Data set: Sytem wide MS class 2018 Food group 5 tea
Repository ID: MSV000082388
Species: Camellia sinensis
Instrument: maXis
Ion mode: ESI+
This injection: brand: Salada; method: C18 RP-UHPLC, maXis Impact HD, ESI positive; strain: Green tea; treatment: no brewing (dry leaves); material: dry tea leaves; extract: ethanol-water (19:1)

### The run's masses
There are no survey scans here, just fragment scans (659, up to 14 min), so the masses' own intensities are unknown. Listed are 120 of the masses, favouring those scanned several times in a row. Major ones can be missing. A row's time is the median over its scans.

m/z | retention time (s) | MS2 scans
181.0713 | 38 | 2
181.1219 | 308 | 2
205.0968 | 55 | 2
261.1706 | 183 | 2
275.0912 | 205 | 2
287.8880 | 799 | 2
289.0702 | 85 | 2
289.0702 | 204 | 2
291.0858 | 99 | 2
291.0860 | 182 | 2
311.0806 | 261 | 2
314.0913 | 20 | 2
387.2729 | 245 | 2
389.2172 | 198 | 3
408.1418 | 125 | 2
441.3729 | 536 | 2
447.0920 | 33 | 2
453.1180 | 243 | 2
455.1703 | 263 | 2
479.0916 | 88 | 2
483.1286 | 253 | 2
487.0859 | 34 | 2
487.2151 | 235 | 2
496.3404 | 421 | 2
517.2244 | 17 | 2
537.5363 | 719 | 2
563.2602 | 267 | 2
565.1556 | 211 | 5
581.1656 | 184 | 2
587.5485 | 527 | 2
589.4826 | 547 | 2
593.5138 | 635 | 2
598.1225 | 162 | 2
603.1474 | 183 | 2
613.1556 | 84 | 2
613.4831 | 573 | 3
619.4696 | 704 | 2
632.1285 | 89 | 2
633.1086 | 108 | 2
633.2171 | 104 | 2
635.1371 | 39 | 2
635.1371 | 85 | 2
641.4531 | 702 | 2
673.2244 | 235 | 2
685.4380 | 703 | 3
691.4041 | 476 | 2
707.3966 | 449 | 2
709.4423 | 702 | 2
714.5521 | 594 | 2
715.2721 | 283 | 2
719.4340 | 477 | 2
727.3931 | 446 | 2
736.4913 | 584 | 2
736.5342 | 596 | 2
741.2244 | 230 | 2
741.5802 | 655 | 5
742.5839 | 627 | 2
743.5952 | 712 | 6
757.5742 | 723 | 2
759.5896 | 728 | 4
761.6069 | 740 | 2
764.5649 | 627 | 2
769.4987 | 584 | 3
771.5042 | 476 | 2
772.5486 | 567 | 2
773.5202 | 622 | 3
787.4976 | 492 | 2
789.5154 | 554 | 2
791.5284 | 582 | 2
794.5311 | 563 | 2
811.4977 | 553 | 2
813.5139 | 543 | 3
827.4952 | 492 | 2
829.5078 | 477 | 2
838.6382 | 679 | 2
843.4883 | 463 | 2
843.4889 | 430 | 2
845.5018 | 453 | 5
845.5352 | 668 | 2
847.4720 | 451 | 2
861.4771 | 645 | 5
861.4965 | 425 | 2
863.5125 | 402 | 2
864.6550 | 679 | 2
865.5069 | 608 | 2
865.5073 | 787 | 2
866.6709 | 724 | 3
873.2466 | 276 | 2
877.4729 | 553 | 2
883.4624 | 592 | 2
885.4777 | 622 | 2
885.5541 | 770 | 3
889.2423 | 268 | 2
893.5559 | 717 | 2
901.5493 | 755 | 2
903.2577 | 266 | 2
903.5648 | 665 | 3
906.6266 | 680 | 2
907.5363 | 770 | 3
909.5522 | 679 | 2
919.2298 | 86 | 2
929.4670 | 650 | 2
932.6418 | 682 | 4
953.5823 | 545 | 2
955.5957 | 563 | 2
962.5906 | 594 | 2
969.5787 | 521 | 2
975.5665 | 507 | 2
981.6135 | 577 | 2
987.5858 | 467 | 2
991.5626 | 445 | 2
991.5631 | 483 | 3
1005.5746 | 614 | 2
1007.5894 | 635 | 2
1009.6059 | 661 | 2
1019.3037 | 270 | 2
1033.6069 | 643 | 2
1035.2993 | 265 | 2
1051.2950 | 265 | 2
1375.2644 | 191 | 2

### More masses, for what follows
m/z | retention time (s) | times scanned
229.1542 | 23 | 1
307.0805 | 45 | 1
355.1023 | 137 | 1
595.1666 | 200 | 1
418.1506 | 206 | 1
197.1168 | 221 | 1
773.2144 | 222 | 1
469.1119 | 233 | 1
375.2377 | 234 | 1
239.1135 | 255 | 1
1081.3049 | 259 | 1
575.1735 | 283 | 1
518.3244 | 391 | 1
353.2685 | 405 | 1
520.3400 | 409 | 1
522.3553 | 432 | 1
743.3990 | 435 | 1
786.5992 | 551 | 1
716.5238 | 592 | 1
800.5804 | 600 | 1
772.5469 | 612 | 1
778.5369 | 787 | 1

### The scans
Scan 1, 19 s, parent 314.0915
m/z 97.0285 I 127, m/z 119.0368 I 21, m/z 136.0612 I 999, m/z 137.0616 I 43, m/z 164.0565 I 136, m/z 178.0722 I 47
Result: [M+H]+, C11H15N5O4S, CS(=O)CC1OC(n2cnc3c(N)ncnc32)C(O)C1O, 5'-Deoxy-5'-(methylsulfinyl)adenosine [level 2]. Belongs to Nucleosides, nucleotides, and analogues / 5'-deoxyribonucleosides.
Annotated peaks: 97.0285 = C5H5O2+; 136.0612 = C5H6N5+ protonated adenine; 164.0565 = C6H6N5O+; 178.0722 = C7H8N5O+

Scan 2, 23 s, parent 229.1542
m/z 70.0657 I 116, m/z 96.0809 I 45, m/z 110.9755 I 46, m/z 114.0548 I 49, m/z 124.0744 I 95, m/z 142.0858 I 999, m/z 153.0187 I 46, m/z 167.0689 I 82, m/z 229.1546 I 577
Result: Tentatively Tmap, CC(C(=O)N1CCCC1C(=O)[O-])[N+](C)(C)C (C11H21N2O3, [M]+). Estimated probability 0.66.
Chance of each structure: Tmap, CC(C(=O)N1CCCC1C(=O)[O-])[N+](C)(C)C as [M]+, p=66%; C[N+](C)(C)CCC(=O)N1CCCC1C(=O)O as [M]+ (in silico), p=3%; not listed, p=31%
Annotated peaks: 70.0657 = C4H8N+; 96.0809 = C6H10N+; 114.0548 = C5H8NO2+; 124.0744 = C7H10NO+; 142.0858 = C7H12NO2+ (C4H9NO lost); 229.1546 = C11H21N2O3+ (precursor)

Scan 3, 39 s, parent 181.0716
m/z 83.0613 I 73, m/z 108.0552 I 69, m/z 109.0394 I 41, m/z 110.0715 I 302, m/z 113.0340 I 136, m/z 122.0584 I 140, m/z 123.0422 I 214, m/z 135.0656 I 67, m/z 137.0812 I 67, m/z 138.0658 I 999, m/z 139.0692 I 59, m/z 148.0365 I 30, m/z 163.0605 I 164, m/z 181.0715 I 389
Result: C7H8N4O2, seen as [M+H]+. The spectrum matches Theobromine, Cn1cnc2c1c(=O)[nH]c(=O)n2C (MSI level 2). Class: Organoheterocyclic compounds / Imidazopyrimidines.
Annotated peaks: 108.0552 = C5H6N3+ (C2H3NO2 lost); 109.0394 = C5H5N2O+ (C2H4N2O lost); 110.0715 = C5H8N3+ (C2HNO2 lost); 113.0340 = C4H5N2O2+ (C3H4N2 lost); 122.0584 = C5H6N4+•; 123.0422 = C5H5N3O+•; 135.0656 = C6H7N4+ (CH2O2 lost); 137.0812 = C6H9N4+ (CO2 lost); 138.0658 = C6H8N3O+ (HNCO lost); 163.0605 = C7H7N4O+ (H2O lost); 181.0715 = C7H9N4O2+ (precursor)

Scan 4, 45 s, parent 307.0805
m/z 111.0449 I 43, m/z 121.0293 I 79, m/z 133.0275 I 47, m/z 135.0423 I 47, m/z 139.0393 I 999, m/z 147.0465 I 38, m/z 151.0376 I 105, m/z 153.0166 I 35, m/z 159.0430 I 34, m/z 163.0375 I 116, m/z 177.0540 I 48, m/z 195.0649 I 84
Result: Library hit: Epigallocatechin; C15H14O7; [M+H]+; C1c2c(O)cc(O)cc2OC(c2cc(O)c(O)c(O)c2)C1O. Compound class: Phenylpropanoids and polyketides > Flavonoids.
Annotated peaks: 133.0275 = C8H5O2+; 139.0393 = C7H7O3+; 151.0376 = C8H7O3+; 159.0430 = C10H7O2+; 163.0375 = C9H7O3+; 177.0540 = C10H9O3+; 195.0649 = C10H11O4+

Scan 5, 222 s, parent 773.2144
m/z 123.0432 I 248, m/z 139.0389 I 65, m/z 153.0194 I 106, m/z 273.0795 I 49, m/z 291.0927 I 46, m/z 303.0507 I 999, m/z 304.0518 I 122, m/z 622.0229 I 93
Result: [M+H]+ of C33H40O21; a weak lead is Peruvianoside III, CC1OC(OCC2OC(Oc3c(-c4ccc(O)c(O)c4)oc4cc(O)cc(O)c4c3=O)C(OC3OC(CO)C(O)C(O)C3O)C(O)C2O)C(O)C(O)C1O or something close to it. Estimated probability 0.52. Likely class: Flavonoids.
Annotated peaks: 123.0432 = C7H7O2+; 139.0389 = C7H7O3+; 273.0795 = C8H17O10+; 291.0927 = C8H19O11+; 303.0507 = C15H11O7+

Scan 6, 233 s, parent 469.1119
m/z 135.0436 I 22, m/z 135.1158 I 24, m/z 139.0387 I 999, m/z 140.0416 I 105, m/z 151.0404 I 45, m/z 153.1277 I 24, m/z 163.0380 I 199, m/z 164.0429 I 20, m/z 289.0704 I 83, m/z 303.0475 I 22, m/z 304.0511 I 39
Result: Tentatively Epigallocatechin 3-O-caffeate, O=C(C=Cc1ccc(O)c(O)c1)OC1Cc2c(O)cc(O)cc2OC1c1cc(O)c(O)c(O)c1 (C24H20O10, [M+H]+). Estimated probability 0.52. Likely class: Flavonoids.
Chance of each structure for C24H20O10 [M+H]+: Epigallocatechin 3-O-caffeate, O=C(C=Cc1ccc(O)c(O)c1)OC1Cc2c(O)cc(O)cc2OC1c1cc(O)c(O)c(O)c1, p=52%; not listed, p=48%
Annotated peaks: 139.0387 = C7H7O3+; 163.0380 = C9H7O3+; 289.0704 = C15H13O6+

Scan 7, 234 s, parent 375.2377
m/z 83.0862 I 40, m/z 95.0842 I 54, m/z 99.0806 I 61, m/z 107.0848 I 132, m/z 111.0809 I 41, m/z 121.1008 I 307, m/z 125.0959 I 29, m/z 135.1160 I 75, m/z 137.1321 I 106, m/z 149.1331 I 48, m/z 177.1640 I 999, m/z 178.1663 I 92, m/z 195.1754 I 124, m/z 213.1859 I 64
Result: [M+H]+ of C19H34O7; a weak lead is Tsangane L 3-glucoside, CC1=C(CCC(C)O)C(C)(C)CC(OC2OC(CO)C(O)C(O)C2O)C1 or something close to it. Estimated probability 0.65. Likely class: Prenol lipids.
Chance of each structure for C19H34O7 [M+H]+: Tsangane L 3-glucoside, CC1=C(CCC(C)O)C(C)(C)CC(OC2OC(CO)C(O)C(O)C2O)C1, p=34%; CC1=C(CCC(C)OC2OC(CO)C(O)C(O)C2O)C(C)(C)CC(O)C1, p=12%; not listed, p=54%
Annotated peaks: 83.0862 = C6H11+; 95.0842 = C7H11+; 99.0806 = C6H11O+; 107.0848 = C8H11+; 111.0809 = C7H11O+; 121.1008 = C9H13+; 135.1160 = C10H15+; 137.1321 = C10H17+; 177.1640 = C13H21+

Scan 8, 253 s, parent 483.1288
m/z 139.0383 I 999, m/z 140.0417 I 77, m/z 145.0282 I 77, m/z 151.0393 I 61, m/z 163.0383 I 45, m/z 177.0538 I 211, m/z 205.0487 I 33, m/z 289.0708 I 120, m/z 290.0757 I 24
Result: [M+H]+ of C25H22O10; a weak lead is Epigallocatechin-3-O-ferulate, COc1cc(C=CC(=O)OC2Cc3c(O)cc(O)cc3OC2c2cc(O)c(O)c(O)c2)ccc1O or something close to it. Estimated probability 0.52. Likely class: Flavonoids.
Chance of each structure for C25H22O10 [M+H]+: Epigallocatechin-3-O-ferulate, COc1cc(C=CC(=O)OC2Cc3c(O)cc(O)cc3OC2c2cc(O)c(O)c(O)c2)ccc1O, p=36%; not listed, p=64%
Annotated peaks: 139.0383 = C7H7O3+; 145.0282 = C9H5O2+; 151.0393 = C8H7O3+; 163.0383 = C9H7O3+; 177.0538 = C10H9O3+; 289.0708 = C15H13O6+

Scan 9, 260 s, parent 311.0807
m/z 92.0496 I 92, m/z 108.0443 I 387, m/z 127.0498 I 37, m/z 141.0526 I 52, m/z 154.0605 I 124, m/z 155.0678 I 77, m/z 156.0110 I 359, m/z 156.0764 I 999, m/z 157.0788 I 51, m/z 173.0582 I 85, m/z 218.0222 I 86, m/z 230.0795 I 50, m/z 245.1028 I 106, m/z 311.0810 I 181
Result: [M+H]+ of C12H14N4O4S, probably Sulfadimethoxine, COc1cc(NS(=O)(=O)c2ccc(N)cc2)nc(OC)n1. Estimated probability 0.79. Likely class: Benzene and substituted derivatives.
Chance of each structure for C12H14N4O4S [M+H]+: Sulfadimethoxine, COc1cc(NS(=O)(=O)c2ccc(N)cc2)nc(OC)n1, p=79%; sulphamoprine, COc1cc(OC)nc(NS(=O)(=O)c2ccc(N)cc2)n1, p=9%; Sulfadoxine, COc1ncnc(NS(=O)(=O)c2ccc(N)cc2)c1OC, p=5%; not listed, p=7%
Annotated peaks: 92.0496 = C6H6N+ (piece *c1ccc(N)cc1); 108.0443 = C6H6NO+; 154.0605 = C6H8N3O2+ (piece *Nc1cc(OC)nc(OC)n1); 156.0110 = C6H6NO2S+ (piece *S(=O)(=O)c1ccc(N)cc1); 156.0764 = C6H10N3O2+ (piece *Nc1cc(OC)nc(OC)n1); 218.0222 = C6H8N3O4S+ (piece *S(=O)(=O)Nc1cc(OC)nc(OC)n1); 245.1028 = C12H13N4O2+ (H2O2S lost); 311.0810 = C12H15N4O4S+ (precursor)

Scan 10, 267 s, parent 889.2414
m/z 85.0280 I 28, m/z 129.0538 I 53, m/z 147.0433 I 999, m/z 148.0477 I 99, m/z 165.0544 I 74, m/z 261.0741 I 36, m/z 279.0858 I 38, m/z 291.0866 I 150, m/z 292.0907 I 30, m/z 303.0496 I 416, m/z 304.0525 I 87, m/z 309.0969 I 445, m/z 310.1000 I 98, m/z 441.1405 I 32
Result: Neutral formula C41H44O22 ([M+H]+); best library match camelliquercetiside C, SMILES CC1OC(OCC2OC(Oc3c(-c4ccc(O)c(O)c4)oc4cc(O)cc(O)c4c3=O)C(OC(=O)C=Cc3ccc(O)cc3)C(OC3OCC(O)C(O)C3O)C2O)C(O)C(O)C1O. Regioisomers cannot be ruled out by MS2. Class: Flavonoids.
Annotated peaks: 129.0538 = C6H9O3+; 147.0433 = C9H7O2+; 165.0544 = C9H9O3+; 279.0858 = C14H15O6+; 291.0866 = C15H15O6+; 303.0496 = C15H11O7+; 309.0969 = C15H17O7+

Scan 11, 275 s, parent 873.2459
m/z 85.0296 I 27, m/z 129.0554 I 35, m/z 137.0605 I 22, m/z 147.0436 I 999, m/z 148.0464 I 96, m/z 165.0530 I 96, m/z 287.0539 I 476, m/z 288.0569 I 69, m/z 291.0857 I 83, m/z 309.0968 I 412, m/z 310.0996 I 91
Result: C41H44O21, seen as [M+H]+. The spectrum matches camellikaempferoside A, CC1OC(OCC2OC(Oc3c(-c4ccc(O)cc4)oc4cc(O)cc(O)c4c3=O)C(OC(=O)C=Cc3ccc(O)cc3)C(OC3OCC(O)C(O)C3O)C2O)C(O)C(O)C1O (MSI level 2). Stereochemistry is not determined. Class: Phenylpropanoids and polyketides > Flavonoids.
Annotated peaks: 147.0436 = C9H7O2+; 165.0530 = C9H9O3+; 287.0539 = C15H11O6+; 291.0857 = C15H15O6+; 309.0968 = C15H17O7+

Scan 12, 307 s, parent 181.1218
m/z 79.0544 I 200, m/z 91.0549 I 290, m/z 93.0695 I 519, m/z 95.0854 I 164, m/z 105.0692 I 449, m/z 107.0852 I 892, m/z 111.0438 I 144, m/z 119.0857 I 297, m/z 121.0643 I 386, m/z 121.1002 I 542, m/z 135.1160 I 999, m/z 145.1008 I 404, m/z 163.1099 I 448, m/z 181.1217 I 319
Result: Tentative: Dihydroactinidiolide (C11H16O2, [M+H]+), CC1(C)CCCC2(C)OC(=O)C=C12, or a close isomer. Belongs to Organoheterocyclic compounds > Benzofurans.
Annotated peaks: 79.0544 = C6H7+; 91.0549 = C7H7+ (C4H10O2 lost); 93.0695 = C7H9+ (C4H8O2 lost); 95.0854 = C7H11+ (C4H6O2 lost); 105.0692 = C8H9+ (C3H8O2 lost); 107.0852 = C8H11+ (C3H6O2 lost); 111.0438 = C6H7O2+ (C5H10 lost); 119.0857 = C9H11+ (C2H6O2 lost); 121.0643 = C8H9O+ (C3H8O lost); 121.1002 = C9H13+ (C2H4O2 lost); 135.1160 = C10H15+ (CH2O2 lost); 145.1008 = C11H13+ (2 H2O lost); 181.1217 = C11H17O2+ (precursor)

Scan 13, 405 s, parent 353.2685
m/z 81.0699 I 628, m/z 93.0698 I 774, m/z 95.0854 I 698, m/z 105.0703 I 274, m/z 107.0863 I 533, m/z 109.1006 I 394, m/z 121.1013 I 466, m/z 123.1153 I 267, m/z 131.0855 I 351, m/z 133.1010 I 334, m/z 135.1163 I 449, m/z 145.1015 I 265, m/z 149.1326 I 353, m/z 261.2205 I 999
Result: A weak lead: MG 18:3, C21H36O4, [M+H]+. Estimated probability 0.57.
Annotated peaks: 81.0699 = C6H9+; 93.0698 = C7H9+; 95.0854 = C7H11+; 105.0703 = C8H9+; 107.0863 = C8H11+; 109.1006 = C8H13+; 121.1013 = C9H13+; 123.1153 = C9H15+; 131.0855 = C10H11+; 133.1010 = C10H13+; 135.1163 = C10H15+; 145.1015 = C11H13+; 149.1326 = C11H17+; 261.2205 = C18H29O+ (C3H8O3 lost)

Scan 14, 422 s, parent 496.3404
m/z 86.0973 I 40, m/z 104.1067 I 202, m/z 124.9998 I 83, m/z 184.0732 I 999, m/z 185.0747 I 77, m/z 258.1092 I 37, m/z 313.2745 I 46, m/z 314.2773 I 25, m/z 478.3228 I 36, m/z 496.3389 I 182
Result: [M+H]+ of LPC 16:0, C24H50NO7P (rule-based lipid annotation).
Annotated peaks: 104.1067 = C5H14NO+; 124.9998 = C2H6O4P+; 184.0732 = C5H15NO4P+; 313.2745 = C19H37O3+; 496.3389 = C24H51NO7P+ (precursor)

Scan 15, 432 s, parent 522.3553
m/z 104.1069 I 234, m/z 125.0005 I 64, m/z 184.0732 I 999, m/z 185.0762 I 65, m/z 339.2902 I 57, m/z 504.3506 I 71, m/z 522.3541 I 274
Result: Lipid: LPC 18:1 (C26H52NO7P, [M+H]+).
Annotated peaks: 104.1069 = C5H14NO+; 125.0005 = C2H6O4P+; 184.0732 = C5H15NO4P+; 522.3541 = C26H53NO7P+ (precursor)

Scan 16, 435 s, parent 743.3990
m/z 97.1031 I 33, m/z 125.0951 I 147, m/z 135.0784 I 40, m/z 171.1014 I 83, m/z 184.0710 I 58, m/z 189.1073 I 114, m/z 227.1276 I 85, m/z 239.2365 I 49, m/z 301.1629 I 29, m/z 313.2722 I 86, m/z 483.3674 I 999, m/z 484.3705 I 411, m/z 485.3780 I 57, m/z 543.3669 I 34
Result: A weak lead: PI 25:1;O2, C34H63O15P, [M+H]+. Estimated probability 0.67.
Annotated peaks: 125.0951 = C8H13O+; 171.1014 = C9H15O3+; 227.1276 = C12H19O4+; 239.2365 = C16H31O+; 313.2722 = C19H37O3+; 483.3674 = C28H51O6+

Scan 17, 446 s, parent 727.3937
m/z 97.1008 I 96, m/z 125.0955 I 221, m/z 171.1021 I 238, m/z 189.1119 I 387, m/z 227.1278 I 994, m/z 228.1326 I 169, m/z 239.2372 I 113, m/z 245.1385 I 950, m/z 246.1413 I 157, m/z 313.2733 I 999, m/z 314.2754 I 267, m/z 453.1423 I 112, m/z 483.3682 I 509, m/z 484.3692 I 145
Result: A weak lead: SQDG 25:1;O2, C34H62O14S, [M+H]+. Estimated probability 0.53.
Annotated peaks: 97.1008 = C7H13+; 125.0955 = C8H13O+; 171.1021 = C9H15O3+; 189.1119 = C9H17O4+; 227.1278 = C12H19O4+; 239.2372 = C16H31O+; 245.1385 = C12H21O5+; 313.2733 = C19H37O3+; 453.1423 = C18H29O11S+; 483.3682 = C28H51O6+

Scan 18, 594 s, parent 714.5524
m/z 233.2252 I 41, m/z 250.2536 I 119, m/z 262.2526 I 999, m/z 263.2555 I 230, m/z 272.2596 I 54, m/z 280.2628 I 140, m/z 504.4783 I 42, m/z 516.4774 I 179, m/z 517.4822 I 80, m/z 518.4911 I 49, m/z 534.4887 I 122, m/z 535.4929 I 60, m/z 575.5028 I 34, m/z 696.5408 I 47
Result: A weak lead: HexCer 34:2;O3, C40H75NO9, [M+H]+. Estimated probability 0.53.
Annotated peaks: 233.2252 = C17H29+; 250.2536 = C17H32N+; 262.2526 = C18H32N+; 280.2628 = C18H34NO+; 504.4783 = C33H62NO2+; 516.4774 = C34H62NO2+; 518.4911 = C34H64NO2+; 534.4887 = C34H64NO3+; 696.5408 = C40H74NO8+ (H2O lost)

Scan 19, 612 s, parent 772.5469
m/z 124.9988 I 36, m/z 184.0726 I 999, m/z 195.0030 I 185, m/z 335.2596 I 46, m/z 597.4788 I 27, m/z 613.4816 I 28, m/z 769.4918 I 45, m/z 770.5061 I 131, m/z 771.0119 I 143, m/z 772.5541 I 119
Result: [M+H]+ of PC 34:3;O, C42H78NO9P. Estimated probability 0.95.
Annotated peaks: 184.0726 = C5H15NO4P+; 772.5541 = C42H79NO9P+ (precursor)

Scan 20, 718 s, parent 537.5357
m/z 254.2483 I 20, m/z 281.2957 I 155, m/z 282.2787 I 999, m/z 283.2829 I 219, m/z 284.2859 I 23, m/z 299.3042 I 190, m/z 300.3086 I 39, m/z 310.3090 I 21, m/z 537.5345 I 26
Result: [M+H]+ of C34H68N2O2; a weak lead is N-[2-(hexadecanoylamino)ethyl]hexadecanamide, CCCCCCCCCCCCCCCC(=O)NCCNC(=O)CCCCCCCCCCCCCCC or something close to it. Estimated probability 0.68. Likely class: Fatty Acyls.
Annotated peaks: 281.2957 = C18H37N2+; 282.2787 = C18H36NO+; 299.3042 = C18H39N2O+; 537.5345 = C34H69N2O2+ (precursor)

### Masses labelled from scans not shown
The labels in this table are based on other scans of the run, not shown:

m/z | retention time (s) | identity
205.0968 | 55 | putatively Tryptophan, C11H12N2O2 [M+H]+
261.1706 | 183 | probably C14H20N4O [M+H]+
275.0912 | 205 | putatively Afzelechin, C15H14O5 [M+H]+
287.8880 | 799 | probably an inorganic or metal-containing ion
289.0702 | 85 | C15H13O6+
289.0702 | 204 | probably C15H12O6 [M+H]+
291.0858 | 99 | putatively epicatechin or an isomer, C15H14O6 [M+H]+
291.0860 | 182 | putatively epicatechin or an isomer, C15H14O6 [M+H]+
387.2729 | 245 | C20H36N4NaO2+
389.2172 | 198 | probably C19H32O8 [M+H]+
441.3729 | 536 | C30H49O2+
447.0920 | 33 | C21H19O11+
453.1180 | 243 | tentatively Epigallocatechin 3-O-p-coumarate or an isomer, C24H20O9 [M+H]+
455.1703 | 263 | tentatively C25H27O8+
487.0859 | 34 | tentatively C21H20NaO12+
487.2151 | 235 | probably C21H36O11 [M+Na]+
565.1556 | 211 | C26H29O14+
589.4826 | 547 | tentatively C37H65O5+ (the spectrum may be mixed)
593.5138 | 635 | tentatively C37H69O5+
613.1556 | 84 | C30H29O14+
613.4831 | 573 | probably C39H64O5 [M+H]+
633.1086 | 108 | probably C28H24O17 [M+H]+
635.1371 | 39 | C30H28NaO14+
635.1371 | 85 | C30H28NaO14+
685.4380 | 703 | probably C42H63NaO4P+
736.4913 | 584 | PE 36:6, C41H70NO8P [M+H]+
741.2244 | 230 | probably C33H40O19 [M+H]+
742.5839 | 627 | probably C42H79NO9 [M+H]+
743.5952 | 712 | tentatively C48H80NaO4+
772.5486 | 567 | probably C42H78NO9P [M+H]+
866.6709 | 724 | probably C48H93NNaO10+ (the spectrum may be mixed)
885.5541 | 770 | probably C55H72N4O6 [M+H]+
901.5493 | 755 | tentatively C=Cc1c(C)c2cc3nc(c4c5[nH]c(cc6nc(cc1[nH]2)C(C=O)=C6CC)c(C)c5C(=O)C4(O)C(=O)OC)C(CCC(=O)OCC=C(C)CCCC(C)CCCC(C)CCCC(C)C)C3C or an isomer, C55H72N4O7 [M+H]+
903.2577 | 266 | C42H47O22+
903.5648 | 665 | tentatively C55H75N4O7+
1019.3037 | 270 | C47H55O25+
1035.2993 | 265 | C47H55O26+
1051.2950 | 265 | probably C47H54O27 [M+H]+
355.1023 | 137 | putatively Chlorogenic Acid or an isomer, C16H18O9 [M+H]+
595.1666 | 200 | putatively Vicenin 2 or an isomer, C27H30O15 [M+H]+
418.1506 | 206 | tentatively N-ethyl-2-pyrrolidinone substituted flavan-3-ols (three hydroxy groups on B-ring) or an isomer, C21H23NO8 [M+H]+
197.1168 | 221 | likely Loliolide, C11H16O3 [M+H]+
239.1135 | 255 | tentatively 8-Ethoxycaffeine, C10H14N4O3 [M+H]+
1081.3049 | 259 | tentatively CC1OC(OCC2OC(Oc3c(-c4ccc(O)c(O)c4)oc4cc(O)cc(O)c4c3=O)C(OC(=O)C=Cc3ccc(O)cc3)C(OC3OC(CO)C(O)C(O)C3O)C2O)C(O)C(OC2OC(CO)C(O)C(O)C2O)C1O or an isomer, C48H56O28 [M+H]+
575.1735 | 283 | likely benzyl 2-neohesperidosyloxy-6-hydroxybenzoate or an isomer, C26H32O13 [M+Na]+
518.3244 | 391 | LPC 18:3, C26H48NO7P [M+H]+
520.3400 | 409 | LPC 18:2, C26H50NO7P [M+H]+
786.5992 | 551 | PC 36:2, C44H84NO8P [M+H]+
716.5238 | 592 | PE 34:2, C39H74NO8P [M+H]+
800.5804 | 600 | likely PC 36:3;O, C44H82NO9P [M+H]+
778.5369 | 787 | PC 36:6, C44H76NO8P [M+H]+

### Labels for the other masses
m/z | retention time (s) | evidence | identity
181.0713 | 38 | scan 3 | putatively Theobromine, C7H8N4O2 [M+H]+
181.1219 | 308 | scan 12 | tentatively Dihydroactinidiolide or an isomer, C11H16O2 [M+H]+
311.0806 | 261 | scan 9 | likely Sulfadimethoxine, C12H14N4O4S [M+H]+, often an added standard
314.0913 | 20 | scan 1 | putatively 5'-Deoxy-5'-(methylsulfinyl)adenosine, C11H15N5O4S [M+H]+
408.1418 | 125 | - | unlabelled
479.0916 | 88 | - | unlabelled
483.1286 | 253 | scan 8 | tentatively Epigallocatechin-3-O-ferulate or an isomer, C25H22O10 [M+H]+
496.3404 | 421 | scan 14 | LPC 16:0, C24H50NO7P [M+H]+
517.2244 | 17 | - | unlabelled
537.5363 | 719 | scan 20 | tentatively N-[2-(hexadecanoylamino)ethyl]hexadecanamide or an isomer, C34H68N2O2 [M+H]+, usually a lab contaminant
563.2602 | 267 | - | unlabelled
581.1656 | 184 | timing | probably [2M+H]+ of the molecule that gives 291.0860 (putatively epicatechin or an isomer)
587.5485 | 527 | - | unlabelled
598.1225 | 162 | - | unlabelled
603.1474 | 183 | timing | probably [2M+Na]+ of the molecule that gives 291.0860 (putatively epicatechin or an isomer)
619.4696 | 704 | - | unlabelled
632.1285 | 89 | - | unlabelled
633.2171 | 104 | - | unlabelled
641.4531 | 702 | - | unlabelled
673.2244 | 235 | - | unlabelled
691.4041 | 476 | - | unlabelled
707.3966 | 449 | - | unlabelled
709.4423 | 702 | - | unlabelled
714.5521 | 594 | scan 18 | tentatively HexCer 34:2;O3, C40H75NO9 [M+H]+
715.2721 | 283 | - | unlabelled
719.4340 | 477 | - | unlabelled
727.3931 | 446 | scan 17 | tentatively SQDG 25:1;O2, C34H62O14S [M+H]+
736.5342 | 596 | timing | probably [M+Na]+ of the molecule that gives 714.5521 (tentatively HexCer 34:2;O3)
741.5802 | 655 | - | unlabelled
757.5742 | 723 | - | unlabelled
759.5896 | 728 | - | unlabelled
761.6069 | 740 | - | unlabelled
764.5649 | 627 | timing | probably [M+Na]+ of the molecule that gives 742.5839 (C42H79NO9)
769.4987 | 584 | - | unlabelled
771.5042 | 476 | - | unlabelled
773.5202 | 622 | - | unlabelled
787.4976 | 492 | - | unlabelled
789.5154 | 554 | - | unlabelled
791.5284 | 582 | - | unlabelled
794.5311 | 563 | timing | probably [M+Na]+ of the molecule that gives 772.5486 (C42H78NO9P)
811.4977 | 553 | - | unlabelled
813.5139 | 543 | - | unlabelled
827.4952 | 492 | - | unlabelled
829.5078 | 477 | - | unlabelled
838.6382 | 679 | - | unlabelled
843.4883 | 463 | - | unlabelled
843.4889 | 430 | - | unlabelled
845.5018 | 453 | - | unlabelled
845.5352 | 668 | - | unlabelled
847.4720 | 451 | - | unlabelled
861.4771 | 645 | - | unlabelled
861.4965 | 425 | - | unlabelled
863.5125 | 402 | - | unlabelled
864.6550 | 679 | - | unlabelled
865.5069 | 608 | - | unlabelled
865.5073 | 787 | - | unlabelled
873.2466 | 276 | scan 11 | putatively camellikaempferoside A or an isomer, C41H44O21 [M+H]+
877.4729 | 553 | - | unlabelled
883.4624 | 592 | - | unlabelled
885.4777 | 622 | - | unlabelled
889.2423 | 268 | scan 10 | putatively camelliquercetiside C or an isomer, C41H44O22 [M+H]+
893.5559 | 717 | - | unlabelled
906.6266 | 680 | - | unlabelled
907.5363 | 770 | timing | probably [M+Na]+ of the molecule that gives 885.5541 (C55H72N4O6)
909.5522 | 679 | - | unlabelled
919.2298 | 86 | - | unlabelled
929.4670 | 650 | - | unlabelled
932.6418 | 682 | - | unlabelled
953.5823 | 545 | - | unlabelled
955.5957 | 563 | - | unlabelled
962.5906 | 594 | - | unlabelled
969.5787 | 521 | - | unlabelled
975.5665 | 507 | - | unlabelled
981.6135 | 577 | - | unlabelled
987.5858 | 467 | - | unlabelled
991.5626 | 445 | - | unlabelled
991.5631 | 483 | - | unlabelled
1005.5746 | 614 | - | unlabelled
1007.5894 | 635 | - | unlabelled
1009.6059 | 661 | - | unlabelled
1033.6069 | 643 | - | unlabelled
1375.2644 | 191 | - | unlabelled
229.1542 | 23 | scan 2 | tentatively Tmap, C11H21N2O3 [M]+
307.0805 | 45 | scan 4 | putatively Epigallocatechin, C15H14O7 [M+H]+
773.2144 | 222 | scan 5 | tentatively Peruvianoside III or an isomer, C33H40O21 [M+H]+
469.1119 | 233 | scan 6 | tentatively Epigallocatechin 3-O-caffeate, C24H20O10 [M+H]+
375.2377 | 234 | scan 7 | tentatively Tsangane L 3-glucoside or an isomer, C19H34O7 [M+H]+
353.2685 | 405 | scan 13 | tentatively MG 18:3, C21H36O4 [M+H]+
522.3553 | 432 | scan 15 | LPC 18:1, C26H52NO7P [M+H]+
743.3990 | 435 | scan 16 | tentatively PI 25:1;O2, C34H63O15P [M+H]+
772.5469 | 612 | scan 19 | PC 34:3;O, C42H78NO9P [M+H]+

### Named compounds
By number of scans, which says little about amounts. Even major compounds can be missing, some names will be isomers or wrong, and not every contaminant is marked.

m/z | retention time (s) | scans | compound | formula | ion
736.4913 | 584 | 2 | PE 36:6 | C41H70NO8P | [M+H]+
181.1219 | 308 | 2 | tentatively Dihydroactinidiolide or an isomer | C11H16O2 | [M+H]+
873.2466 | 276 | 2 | putatively camellikaempferoside A or an isomer | C41H44O21 | [M+H]+
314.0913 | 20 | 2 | putatively 5'-Deoxy-5'-(methylsulfinyl)adenosine | C11H15N5O4S | [M+H]+
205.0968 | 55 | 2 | putatively Tryptophan | C11H12N2O2 | [M+H]+
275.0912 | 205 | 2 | putatively Afzelechin | C15H14O5 | [M+H]+
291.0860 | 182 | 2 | putatively epicatechin or an isomer | C15H14O6 | [M+H]+
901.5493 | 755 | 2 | tentatively C=Cc1c(C)c2cc3nc(c4c5[nH]c(cc6nc(cc1[nH]2)C(C=O)=C6CC)c(C)c5C(=O)C4(O)C(=O)OC)C(CCC(=O)OCC=C(C)CCCC(C)CCCC(C)CCCC(C)C)C3C or an isomer | C55H72N4O7 | [M+H]+
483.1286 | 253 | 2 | tentatively Epigallocatechin-3-O-ferulate or an isomer | C25H22O10 | [M+H]+
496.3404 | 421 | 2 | LPC 16:0 | C24H50NO7P | [M+H]+
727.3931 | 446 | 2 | tentatively SQDG 25:1;O2 | C34H62O14S | [M+H]+
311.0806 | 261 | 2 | likely Sulfadimethoxine, often an added standard | C12H14N4O4S | [M+H]+
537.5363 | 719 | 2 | tentatively N-[2-(hexadecanoylamino)ethyl]hexadecanamide or an isomer, usually a lab contaminant | C34H68N2O2 | [M+H]+
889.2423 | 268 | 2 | putatively camelliquercetiside C or an isomer | C41H44O22 | [M+H]+
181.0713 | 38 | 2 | putatively Theobromine | C7H8N4O2 | [M+H]+
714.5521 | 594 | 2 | tentatively HexCer 34:2;O3 | C40H75NO9 | [M+H]+
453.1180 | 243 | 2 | tentatively Epigallocatechin 3-O-p-coumarate or an isomer | C24H20O9 | [M+H]+
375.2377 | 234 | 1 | tentatively Tsangane L 3-glucoside or an isomer | C19H34O7 | [M+H]+
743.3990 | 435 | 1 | tentatively PI 25:1;O2 | C34H63O15P | [M+H]+
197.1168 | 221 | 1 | likely Loliolide | C11H16O3 | [M+H]+
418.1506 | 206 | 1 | tentatively N-ethyl-2-pyrrolidinone substituted flavan-3-ols (three hydroxy groups on B-ring) or an isomer | C21H23NO8 | [M+H]+
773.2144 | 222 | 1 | tentatively Peruvianoside III or an isomer | C33H40O21 | [M+H]+
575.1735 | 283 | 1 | likely benzyl 2-neohesperidosyloxy-6-hydroxybenzoate or an isomer | C26H32O13 | [M+Na]+
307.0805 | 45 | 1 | putatively Epigallocatechin | C15H14O7 | [M+H]+
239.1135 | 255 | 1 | tentatively 8-Ethoxycaffeine | C10H14N4O3 | [M+H]+
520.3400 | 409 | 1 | LPC 18:2 | C26H50NO7P | [M+H]+
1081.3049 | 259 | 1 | tentatively CC1OC(OCC2OC(Oc3c(-c4ccc(O)c(O)c4)oc4cc(O)cc(O)c4c3=O)C(OC(=O)C=Cc3ccc(O)cc3)C(OC3OC(CO)C(O)C(O)C3O)C2O)C(O)C(OC2OC(CO)C(O)C(O)C2O)C1O or an isomer | C48H56O28 | [M+H]+
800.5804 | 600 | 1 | likely PC 36:3;O | C44H82NO9P | [M+H]+
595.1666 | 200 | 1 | putatively Vicenin 2 or an isomer | C27H30O15 | [M+H]+
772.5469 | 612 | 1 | PC 34:3;O | C42H78NO9P | [M+H]+
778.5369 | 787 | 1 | PC 36:6 | C44H76NO8P | [M+H]+
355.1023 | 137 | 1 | putatively Chlorogenic Acid or an isomer | C16H18O9 | [M+H]+
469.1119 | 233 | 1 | tentatively Epigallocatechin 3-O-caffeate | C24H20O10 | [M+H]+
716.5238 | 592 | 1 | PE 34:2 | C39H74NO8P | [M+H]+
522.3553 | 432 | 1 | LPC 18:1 | C26H52NO7P | [M+H]+
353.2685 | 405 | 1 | tentatively MG 18:3 | C21H36O4 | [M+H]+
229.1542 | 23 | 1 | tentatively Tmap | C11H21N2O3 | [M]+
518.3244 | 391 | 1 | LPC 18:3 | C26H48NO7P | [M+H]+
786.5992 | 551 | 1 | PC 36:2 | C44H84NO8P | [M+H]+